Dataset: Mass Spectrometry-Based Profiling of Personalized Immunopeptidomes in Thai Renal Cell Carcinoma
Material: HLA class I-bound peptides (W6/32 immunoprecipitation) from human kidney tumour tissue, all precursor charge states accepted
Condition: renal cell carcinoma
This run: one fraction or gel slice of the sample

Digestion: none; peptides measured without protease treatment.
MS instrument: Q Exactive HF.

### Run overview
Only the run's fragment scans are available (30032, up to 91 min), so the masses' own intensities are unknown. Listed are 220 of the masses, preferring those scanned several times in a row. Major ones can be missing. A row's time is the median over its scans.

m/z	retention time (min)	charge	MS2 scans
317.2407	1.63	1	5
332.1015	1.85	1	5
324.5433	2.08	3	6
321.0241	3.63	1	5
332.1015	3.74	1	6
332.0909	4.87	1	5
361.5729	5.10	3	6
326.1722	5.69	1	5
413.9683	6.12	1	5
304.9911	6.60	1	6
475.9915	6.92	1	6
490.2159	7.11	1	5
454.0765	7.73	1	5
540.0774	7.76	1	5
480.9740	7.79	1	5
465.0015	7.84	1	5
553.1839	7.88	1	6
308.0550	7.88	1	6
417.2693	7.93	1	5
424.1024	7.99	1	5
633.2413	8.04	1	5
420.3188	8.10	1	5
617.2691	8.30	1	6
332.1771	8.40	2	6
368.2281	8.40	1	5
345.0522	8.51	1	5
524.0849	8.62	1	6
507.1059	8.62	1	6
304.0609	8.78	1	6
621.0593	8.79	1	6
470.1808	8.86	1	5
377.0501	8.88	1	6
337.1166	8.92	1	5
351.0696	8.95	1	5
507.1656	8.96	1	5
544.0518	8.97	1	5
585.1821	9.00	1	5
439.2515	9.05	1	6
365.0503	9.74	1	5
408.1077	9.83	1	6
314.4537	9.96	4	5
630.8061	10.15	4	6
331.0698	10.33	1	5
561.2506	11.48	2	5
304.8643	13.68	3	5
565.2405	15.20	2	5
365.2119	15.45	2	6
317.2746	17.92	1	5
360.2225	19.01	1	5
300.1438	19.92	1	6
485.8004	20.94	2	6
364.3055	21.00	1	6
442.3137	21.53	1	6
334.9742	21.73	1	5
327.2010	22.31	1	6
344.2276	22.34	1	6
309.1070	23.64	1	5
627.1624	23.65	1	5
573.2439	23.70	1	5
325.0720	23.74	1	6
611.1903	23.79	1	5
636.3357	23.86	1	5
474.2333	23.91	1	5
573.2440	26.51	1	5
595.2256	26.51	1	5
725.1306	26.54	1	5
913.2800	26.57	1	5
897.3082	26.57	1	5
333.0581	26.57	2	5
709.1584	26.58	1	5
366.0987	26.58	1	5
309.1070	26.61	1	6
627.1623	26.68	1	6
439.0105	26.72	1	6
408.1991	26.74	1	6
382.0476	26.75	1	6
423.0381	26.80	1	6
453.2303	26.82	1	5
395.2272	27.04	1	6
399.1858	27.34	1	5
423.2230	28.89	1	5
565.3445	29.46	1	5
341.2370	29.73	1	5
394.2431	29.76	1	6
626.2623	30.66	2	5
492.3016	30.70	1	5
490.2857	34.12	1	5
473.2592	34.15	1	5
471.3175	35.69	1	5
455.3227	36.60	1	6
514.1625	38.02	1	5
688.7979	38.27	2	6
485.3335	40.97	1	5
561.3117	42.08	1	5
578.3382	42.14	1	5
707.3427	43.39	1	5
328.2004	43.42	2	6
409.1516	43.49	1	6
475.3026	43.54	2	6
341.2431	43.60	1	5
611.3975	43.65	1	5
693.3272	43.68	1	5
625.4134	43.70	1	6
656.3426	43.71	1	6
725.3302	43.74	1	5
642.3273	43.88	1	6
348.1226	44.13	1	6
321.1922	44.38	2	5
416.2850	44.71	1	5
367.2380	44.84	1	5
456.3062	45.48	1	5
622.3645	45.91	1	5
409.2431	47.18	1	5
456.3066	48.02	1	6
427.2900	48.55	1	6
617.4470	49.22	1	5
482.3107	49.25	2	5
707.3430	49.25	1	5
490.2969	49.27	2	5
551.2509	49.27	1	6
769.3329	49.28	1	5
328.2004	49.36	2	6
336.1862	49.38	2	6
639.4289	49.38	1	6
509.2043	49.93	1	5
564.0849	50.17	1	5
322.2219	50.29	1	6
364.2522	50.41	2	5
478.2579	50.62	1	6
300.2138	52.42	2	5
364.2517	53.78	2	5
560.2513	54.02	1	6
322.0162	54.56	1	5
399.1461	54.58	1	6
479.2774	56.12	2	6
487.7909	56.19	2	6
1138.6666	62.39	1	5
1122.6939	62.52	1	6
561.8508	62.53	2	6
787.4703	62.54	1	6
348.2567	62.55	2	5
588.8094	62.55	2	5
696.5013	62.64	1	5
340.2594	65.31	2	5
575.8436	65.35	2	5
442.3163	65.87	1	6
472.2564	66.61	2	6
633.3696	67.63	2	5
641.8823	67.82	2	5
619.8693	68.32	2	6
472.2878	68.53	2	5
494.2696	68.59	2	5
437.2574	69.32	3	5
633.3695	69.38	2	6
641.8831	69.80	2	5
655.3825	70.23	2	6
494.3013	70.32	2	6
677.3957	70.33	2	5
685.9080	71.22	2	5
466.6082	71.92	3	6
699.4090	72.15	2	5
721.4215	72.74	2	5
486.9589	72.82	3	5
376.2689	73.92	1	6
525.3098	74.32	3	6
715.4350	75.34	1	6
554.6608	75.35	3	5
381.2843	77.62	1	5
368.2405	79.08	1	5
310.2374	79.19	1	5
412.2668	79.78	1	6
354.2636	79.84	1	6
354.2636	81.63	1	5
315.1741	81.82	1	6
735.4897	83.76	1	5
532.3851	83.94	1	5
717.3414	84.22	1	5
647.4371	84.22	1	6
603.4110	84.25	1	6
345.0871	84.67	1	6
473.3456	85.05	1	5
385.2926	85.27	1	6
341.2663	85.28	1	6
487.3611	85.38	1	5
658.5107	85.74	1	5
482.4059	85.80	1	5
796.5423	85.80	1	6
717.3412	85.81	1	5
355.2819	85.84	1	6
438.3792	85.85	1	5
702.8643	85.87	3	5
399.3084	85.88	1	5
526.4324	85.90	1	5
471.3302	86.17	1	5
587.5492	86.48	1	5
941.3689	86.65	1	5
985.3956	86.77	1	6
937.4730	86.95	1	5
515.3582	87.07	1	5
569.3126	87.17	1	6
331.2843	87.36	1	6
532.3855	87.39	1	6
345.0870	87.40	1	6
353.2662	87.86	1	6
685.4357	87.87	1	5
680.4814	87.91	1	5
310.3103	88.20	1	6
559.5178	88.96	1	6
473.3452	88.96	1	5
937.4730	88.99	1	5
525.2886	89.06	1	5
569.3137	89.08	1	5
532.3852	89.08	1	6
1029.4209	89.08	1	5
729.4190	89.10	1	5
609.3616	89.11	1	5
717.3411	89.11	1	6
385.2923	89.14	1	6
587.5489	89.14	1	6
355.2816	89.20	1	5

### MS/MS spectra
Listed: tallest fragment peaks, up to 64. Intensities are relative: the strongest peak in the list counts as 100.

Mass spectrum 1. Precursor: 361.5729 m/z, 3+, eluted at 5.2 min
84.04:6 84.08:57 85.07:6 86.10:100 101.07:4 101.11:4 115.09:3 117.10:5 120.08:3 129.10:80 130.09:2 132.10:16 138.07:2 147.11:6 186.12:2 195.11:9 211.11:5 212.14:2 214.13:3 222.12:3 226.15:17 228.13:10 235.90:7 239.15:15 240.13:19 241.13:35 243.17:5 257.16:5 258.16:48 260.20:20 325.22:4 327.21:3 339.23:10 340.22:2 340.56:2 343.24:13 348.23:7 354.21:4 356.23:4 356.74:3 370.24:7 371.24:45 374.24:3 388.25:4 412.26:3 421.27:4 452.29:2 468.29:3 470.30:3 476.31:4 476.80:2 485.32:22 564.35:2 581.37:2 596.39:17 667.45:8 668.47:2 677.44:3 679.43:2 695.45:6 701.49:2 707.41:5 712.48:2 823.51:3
Call: TRIPKVQKL, probability 0.99
Source protein: Heat shock 70 kDa protein 1A (HSPA1A, P0DMV8) (or a close relative)
Fragment annotation:
  84.04 Imm-Q-NH3
  84.08 Imm-K-NH3
  86.10 Imm-L/I
  101.07 Imm-Q
  101.11 Imm-K
  132.10 y1
  186.12 b3²⁺
  226.15 int. PK
  228.13 int. VQ
  241.13 b2-NH3
  243.17 y2-NH3
  257.16 int. QK
  258.16 b2
  260.20 y2
  325.22 int. PKV
  339.23 b6-H2O²⁺
  343.24 a3
  348.23 b6²⁺
  354.21 b3-NH3
  356.23 int. KVQ
  356.74 y6²⁺
  370.24 y3-H2O
  371.24 b3
  388.25 y3
  412.26 b7²⁺
  468.29 b4
  470.30 y4-NH3
  476.31 b8²⁺
  581.37 int. PKVQK
  596.39 b5
  677.44 b6-H2O
  695.45 b6
  823.51 b7

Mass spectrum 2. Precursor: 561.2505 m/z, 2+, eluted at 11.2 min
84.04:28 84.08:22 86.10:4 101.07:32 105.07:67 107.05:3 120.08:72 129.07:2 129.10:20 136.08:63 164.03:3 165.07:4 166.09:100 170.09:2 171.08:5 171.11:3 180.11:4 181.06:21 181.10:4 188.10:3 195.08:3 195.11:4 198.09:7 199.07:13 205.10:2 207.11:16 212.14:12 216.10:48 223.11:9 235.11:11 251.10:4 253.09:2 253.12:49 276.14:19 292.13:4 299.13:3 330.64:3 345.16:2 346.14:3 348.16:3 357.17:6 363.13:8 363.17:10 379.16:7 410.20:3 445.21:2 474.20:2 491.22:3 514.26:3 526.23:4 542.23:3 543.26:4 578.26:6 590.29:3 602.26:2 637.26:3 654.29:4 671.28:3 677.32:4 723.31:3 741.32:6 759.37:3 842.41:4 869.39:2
Call: SQM(+15.99)KSYQSF, probability 0.99
Source protein: General transcription factor 3C polypeptide 1 (GTF3C1, Q12789)
Fragment annotation:
  84.04 Imm-Q-NH3
  84.08 Imm-K-NH3
  101.07 Imm-Q
  120.08 Imm-F
  136.08 Imm-Y
  166.09 y1
  188.10 a2
  198.09 b2-H2O
  199.07 b2-NH3
  216.10 b2
  223.11 int. SY-CO
  235.11 y2-H2O
  251.10 int. SY
  253.12 y2
  276.14 int. M(+15.99)K
  292.13 int. YQ
  299.13 b3-CH4SO
  345.16 int. M(+15.99)KS-H2O
  363.13 b3
  363.17 int. M(+15.99)KS
  379.16 int. SYQ
  474.20 b4-NH3
  491.22 b4
  514.26 b5-CH4SO
  526.23 y4-H2O
  578.26 b5
  677.32 b6-CH4SO
  723.31 b6-H2O
  741.32 b6
  759.37 y6
  842.41 y7-CH4SO
  869.39 b7

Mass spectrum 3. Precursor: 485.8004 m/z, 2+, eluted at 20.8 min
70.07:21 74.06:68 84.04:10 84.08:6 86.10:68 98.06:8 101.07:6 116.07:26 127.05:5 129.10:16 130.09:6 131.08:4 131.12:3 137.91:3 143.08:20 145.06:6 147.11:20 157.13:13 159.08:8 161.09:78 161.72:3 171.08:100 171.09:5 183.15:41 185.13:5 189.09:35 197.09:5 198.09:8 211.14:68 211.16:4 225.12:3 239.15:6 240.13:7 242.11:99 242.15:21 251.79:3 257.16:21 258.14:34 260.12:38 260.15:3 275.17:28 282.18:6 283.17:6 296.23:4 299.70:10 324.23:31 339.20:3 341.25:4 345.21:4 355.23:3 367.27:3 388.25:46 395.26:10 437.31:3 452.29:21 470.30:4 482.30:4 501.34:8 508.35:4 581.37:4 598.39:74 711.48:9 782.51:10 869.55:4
Call: TSALPIIQK, probability 0.99
Source protein: Perilipin-2 (PLIN2, Q99541)
Fragment annotation:
  70.07 Imm-P
  74.06 a1
  84.04 Imm-Q-NH3
  84.08 Imm-K-NH3
  86.10 Imm-L/I
  101.07 Imm-Q
  129.10 y1-H2O
  130.09 y1-NH3
  131.08 int. SA-CO
  147.11 y1
  157.13 int. AL-CO
  159.08 int. SA
  161.09 a2
  171.08 b2-H2O
  183.15 int. LP-CO
  185.13 int. AL
  189.09 b2
  211.14 int. LP
  242.11 b3-H2O
  242.15 int. IQ
  257.16 y2-H2O
  258.14 y2-NH3
  260.12 b3
  275.17 y2
  282.18 int. ALP
  299.70 y5²⁺
  324.23 int. LPI
  355.23 int. IIQ
  388.25 y3
  395.26 int. ALPI
  437.31 int. LPII
  452.29 int. PIIQ
  501.34 y4
  581.37 y5-NH3
  598.39 y5
  711.48 y6
  782.51 y7
  869.55 y8

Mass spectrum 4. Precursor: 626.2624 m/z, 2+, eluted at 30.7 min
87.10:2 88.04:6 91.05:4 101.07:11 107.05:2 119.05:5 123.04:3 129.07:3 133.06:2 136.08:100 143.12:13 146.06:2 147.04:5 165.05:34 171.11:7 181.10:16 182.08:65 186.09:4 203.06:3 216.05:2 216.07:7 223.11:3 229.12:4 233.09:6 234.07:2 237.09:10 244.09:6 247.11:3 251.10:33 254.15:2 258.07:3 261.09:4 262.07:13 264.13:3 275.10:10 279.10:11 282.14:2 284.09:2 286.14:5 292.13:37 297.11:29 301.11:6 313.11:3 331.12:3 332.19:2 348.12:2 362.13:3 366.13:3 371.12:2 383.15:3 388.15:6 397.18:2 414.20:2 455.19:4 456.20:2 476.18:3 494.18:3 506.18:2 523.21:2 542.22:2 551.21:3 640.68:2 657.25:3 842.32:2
Call: YQYSDQGIDY, probability 0.99
Source protein: Calponin-3 (CNN3, Q15417)
Fragment annotation:
  88.04 Imm-D
  101.07 Imm-Q
  136.08 Imm-Y
  143.12 int. GI-CO
  171.11 int. GI
  182.08 y1
  186.09 int. QG
  203.06 int. SD
  223.11 int. YS-CO
  229.12 int. ID
  233.09 int. YS-H2O
  244.09 int. DQ
  251.10 int. YS
  264.13 a2
  275.10 b2-NH3
  279.10 y2-H2O
  286.14 int. GID
  292.13 b2
  297.11 y2
  301.11 int. DQG
  313.11 int. SDQ-H2O
  331.12 int. SDQ
  348.12 int. YSD-H2O
  366.13 int. YSD
  388.15 int. SDQG
  414.20 int. DQGI
  455.19 b3
  494.18 int. QYSD
  542.22 b4
  657.25 b5

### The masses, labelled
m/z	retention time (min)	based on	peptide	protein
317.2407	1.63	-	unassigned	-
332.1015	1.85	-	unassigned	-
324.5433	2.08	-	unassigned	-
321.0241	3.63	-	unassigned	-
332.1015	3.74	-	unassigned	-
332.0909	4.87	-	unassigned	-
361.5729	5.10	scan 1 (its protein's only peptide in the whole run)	TRIPKVQKL	HSPA1A (or a close relative) (rests on one peptide)
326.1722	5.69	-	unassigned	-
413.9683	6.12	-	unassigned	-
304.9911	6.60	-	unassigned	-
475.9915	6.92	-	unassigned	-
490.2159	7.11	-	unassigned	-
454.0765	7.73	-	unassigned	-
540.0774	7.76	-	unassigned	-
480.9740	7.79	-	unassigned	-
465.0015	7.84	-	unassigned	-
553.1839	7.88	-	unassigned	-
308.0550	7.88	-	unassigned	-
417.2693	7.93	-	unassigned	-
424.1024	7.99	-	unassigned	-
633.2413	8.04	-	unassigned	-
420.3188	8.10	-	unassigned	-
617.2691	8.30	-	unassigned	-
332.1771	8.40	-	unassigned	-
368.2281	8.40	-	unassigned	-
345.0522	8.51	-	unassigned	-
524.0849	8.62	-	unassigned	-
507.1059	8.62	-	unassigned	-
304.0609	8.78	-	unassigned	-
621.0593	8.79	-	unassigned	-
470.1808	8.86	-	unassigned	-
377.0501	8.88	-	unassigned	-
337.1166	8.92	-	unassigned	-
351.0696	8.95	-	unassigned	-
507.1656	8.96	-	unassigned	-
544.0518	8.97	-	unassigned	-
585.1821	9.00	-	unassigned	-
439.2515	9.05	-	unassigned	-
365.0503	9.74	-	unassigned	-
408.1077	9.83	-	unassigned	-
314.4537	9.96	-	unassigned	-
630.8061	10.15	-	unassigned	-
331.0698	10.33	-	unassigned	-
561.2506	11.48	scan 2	SQM(+15.99)KSYQSF	GTF3C1
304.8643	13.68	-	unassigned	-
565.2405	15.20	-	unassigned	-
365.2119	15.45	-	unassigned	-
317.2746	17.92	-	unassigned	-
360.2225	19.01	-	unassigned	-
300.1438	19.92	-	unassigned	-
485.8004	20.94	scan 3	TSALPIIQK	PLIN2
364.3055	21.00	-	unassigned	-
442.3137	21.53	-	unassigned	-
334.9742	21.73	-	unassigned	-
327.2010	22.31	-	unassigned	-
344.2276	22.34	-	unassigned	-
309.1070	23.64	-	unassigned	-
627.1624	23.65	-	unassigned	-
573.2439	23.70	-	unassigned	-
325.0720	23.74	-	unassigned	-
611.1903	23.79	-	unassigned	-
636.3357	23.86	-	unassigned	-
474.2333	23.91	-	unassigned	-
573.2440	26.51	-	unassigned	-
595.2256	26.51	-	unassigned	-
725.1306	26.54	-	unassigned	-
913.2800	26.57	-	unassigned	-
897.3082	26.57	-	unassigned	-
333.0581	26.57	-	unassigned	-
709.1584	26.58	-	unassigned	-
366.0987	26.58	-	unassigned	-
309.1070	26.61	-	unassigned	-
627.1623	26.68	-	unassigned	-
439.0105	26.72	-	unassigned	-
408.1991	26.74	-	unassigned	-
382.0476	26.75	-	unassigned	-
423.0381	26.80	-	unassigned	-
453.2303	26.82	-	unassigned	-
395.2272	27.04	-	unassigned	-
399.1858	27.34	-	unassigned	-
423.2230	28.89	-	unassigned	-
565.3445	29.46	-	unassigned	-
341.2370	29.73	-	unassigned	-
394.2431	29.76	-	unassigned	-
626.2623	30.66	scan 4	YQYSDQGIDY	CNN3
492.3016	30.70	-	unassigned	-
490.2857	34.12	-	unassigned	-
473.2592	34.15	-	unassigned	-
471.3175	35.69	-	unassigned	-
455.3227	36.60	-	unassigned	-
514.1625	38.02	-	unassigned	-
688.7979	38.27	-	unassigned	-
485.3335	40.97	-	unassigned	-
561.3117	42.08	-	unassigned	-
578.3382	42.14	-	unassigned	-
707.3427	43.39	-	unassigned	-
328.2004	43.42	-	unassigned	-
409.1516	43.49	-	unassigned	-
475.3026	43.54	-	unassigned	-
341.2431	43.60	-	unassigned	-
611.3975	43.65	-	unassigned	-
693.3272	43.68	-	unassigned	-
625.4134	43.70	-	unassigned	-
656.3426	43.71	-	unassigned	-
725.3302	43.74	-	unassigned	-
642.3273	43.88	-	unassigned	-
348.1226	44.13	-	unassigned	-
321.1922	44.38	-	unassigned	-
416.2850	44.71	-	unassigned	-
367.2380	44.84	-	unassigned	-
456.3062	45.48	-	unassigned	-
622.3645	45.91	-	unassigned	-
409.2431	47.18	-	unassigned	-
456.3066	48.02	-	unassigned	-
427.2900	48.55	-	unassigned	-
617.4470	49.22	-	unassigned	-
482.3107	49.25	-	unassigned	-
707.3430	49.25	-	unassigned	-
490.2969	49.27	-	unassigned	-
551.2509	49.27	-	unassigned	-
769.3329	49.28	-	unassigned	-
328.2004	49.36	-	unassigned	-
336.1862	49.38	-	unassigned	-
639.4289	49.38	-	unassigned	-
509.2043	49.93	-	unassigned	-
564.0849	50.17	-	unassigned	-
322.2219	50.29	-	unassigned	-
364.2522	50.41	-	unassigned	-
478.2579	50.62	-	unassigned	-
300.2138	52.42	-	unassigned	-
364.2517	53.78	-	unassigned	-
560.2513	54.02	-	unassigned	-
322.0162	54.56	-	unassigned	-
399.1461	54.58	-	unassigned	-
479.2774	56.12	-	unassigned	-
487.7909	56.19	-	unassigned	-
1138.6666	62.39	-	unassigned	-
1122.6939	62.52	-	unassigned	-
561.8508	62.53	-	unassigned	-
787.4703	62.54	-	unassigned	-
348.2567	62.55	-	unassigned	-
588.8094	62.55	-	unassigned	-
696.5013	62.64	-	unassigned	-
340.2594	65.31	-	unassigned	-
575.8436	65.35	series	probably a PEG-type polymer or detergent, one of a series with steps of C2H4O	-
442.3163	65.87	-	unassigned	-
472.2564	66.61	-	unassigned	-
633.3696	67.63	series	probably a PEG-type polymer or detergent, one of a series with steps of C2H4O	-
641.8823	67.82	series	probably a PEG-type polymer or detergent, one of a series with steps of C2H4O	-
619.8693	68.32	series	probably a PEG-type polymer or detergent, one of a series with steps of C2H4O	-
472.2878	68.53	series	probably a PEG-type polymer or detergent, one of a series with steps of C2H4O	-
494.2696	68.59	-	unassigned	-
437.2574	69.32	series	probably a PEG-type polymer or detergent, one of a series with steps of C2H4O	-
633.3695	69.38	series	probably a PEG-type polymer or detergent, one of a series with steps of C2H4O	-
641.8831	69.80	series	probably a PEG-type polymer or detergent, one of a series with steps of C2H4O	-
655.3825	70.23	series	probably a PEG-type polymer or detergent, one of a series with steps of C2H4O	-
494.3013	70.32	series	probably a PEG-type polymer or detergent, one of a series with steps of C2H4O	-
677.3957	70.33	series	probably a PEG-type polymer or detergent, one of a series with steps of C2H4O	-
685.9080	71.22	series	probably a PEG-type polymer or detergent, one of a series with steps of C2H4O	-
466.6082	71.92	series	probably a PEG-type polymer or detergent, one of a series with steps of C2H4O	-
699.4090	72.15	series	probably a PEG-type polymer or detergent, one of a series with steps of C2H4O	-
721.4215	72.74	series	probably a PEG-type polymer or detergent, one of a series with steps of C2H4O	-
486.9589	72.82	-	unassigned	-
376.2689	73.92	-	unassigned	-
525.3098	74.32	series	probably a PEG-type polymer or detergent, one of a series with steps of C2H4O	-
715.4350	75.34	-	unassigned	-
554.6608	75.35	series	probably a PEG-type polymer or detergent, one of a series with steps of C2H4O	-
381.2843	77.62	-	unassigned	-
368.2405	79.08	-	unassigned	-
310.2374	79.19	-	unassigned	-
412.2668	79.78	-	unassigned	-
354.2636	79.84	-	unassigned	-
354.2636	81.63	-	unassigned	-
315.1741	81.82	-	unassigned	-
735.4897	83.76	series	probably a PEG-type polymer or detergent, one of a series with steps of C2H4O	-
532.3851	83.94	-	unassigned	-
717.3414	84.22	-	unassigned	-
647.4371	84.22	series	probably a PEG-type polymer or detergent, one of a series with steps of C2H4O	-
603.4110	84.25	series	probably a PEG-type polymer or detergent, one of a series with steps of C2H4O	-
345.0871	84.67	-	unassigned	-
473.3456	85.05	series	probably a PEG-type polymer or detergent, one of a series with steps of C2H4O	-
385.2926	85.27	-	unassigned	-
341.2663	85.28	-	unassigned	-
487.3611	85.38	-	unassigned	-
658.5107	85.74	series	probably a PEG-type polymer or detergent, one of a series with steps of C2H4O	-
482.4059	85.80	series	probably a PEG-type polymer or detergent, one of a series with steps of C2H4O	-
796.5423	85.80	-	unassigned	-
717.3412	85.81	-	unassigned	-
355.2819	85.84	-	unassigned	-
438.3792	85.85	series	probably a PEG-type polymer or detergent, one of a series with steps of C2H4O	-
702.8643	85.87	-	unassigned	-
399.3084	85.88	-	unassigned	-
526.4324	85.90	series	probably a PEG-type polymer or detergent, one of a series with steps of C2H4O	-
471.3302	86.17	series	probably a PEG-type polymer or detergent, one of a series with steps of C2H4O	-
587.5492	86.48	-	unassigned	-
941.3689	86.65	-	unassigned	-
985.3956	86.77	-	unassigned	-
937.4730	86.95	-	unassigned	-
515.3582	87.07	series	probably a PEG-type polymer or detergent, one of a series with steps of C2H4O	-
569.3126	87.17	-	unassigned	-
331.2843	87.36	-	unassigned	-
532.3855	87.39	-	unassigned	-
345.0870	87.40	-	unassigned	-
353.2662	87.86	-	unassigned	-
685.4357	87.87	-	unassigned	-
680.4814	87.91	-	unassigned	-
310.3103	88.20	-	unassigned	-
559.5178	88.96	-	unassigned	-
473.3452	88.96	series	probably a PEG-type polymer or detergent, one of a series with steps of C2H4O	-
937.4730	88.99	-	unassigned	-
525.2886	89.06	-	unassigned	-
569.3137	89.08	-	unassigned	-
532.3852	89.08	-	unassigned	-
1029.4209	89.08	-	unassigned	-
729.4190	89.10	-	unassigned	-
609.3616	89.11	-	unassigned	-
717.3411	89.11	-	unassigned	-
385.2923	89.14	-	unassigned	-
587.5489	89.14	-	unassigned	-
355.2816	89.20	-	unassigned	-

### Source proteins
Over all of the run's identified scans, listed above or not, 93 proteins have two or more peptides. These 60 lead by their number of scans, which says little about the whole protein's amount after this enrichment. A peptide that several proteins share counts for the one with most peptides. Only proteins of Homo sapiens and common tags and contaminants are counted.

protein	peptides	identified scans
Perilipin-2 (PLIN2, Q99541)	4	12
Ceruloplasmin (CP, P00450)	3	9
Vimentin (VIM, P08670)	3	5
Complement C3 (C3, P01024)	3	5
Sorbin and SH3 domain-containing protein 1 (SORBS1, Q9BX66)	2	5
Fibronectin type III domain-containing protein 3B (FNDC3B, Q53EP0)	2	5
NEDD8 ultimate buster 1 (NUB1, Q9Y5A7)	2	5
Hemoglobin subunit alpha (HBA1, P69905)	4	4
Talin-1 (TLN1, Q9Y490)	4	4
Heterogeneous nuclear ribonucleoprotein U (HNRNPU, Q00839)	3	4
Fibrinogen gamma chain (FGG, P02679)	3	4
Actin, cytoplasmic 2 (ACTG1, P63261) (or a close relative)	2	4
Large ribosomal subunit protein uL1 (RPL10A, P62906)	2	4
General transcription factor 3C polypeptide 1 (GTF3C1, Q12789)	2	4
Fibrinogen beta chain (FGB, P02675)	2	4
Interleukin enhancer-binding factor 3 (ILF3, Q12906)	2	4
Elongation factor 1-gamma (EEF1G, P26641)	2	4
Semaphorin-4B (SEMA4B, Q9NPR2)	3	3
Heat shock-related 70 kDa protein 2 (HSPA2, P54652) (or a close relative)	3	3
Cytoplasmic dynein 1 heavy chain 1 (DYNC1H1, Q14204)	3	3
E3 ubiquitin-protein ligase UBR5 (UBR5, O95071)	3	3
Filamin-A (FLNA, P21333)	3	3
Nebulin (NEB, P20929)	3	3
Low-density lipoprotein receptor-related protein 2 (LRP2, P98164)	2	3
Vesicular integral-membrane protein VIP36 (LMAN2, Q12907)	2	3
Lysophospholipase-like protein 1 (LYPLAL1, Q5VWZ2)	2	3
Prefoldin subunit 5 (PFDN5, Q99471)	2	3
Ubiquitin-ribosomal protein eL40 fusion protein (UBA52, P62987) (or a close relative)	2	3
Heterogeneous nuclear ribonucleoprotein L (HNRNPL, P14866)	2	3
Solute carrier family 25 member 3 (SLC25A3, Q00325)	2	3
Homocysteine-responsive endoplasmic reticulum-resident ubiquitin-like domain member 1 protein (HERPUD1, Q15011)	2	3
Staphylococcal nuclease domain-containing protein 1 (SND1, Q7KZF4)	2	3
Rab GDP dissociation inhibitor alpha (GDI1, P31150)	2	3
Rab GDP dissociation inhibitor beta (GDI2, P50395)	2	3
Beta/gamma crystallin domain-containing protein 1 (CRYBG1, Q9Y4K1)	2	3
Dual specificity mitogen-activated protein kinase kinase 1 (MAP2K1, Q02750)	2	3
26S proteasome non-ATPase regulatory subunit 8 (PSMD8, P48556)	2	3
HLA class I histocompatibility antigen, B alpha chain (HLA-B, P01889)	2	3
Signal recognition particle 14 kDa protein (SRP14, P37108)	2	3
Sialidase-1 (NEU1, Q99519)	2	2
Phosphoglycerate kinase 1 (PGK1, P00558)	2	2
E3 ubiquitin-protein ligase RNF213 (RNF213, Q63HN8)	2	2
Aspartyl/asparaginyl beta-hydroxylase (ASPH, Q12797)	2	2
Dystrophin (DMD, P11532)	2	2
Eukaryotic translation initiation factor 3 subunit F (EIF3F, O00303)	2	2
Glycerol kinase 3 (GK3, Q14409) (or a close relative)	2	2
Plectin (PLEC, Q15149)	2	2
Protein PML (PML, P29590)	2	2
Pre-mRNA-processing-splicing factor 8 (PRPF8, Q6P2Q9)	2	2
Vacuolar fusion protein CCZ1 homolog (CCZ1, P86791)	2	2
FYVE, RhoGEF and PH domain-containing protein 4 (FGD4, Q96M96)	2	2
Kinectin (KTN1, Q86UP2)	2	2
T cell receptor alpha chain constant (TRAC, P01848) (or a close relative)	2	2
V-type proton ATPase subunit B, brain isoform (ATP6V1B2, P21281)	2	2
Fructose-bisphosphate aldolase A (ALDOA, P04075)	2	2
Aminopeptidase N (ANPEP, P15144)	2	2
Cell division cycle 5-like protein (CDC5L, Q99459)	2	2
Complement C4-A (C4A, P0C0L4) (or a close relative)	2	2
Coatomer subunit beta' (COPB2, P35606)	2	2
Dystonin (DST, Q03001)	2	2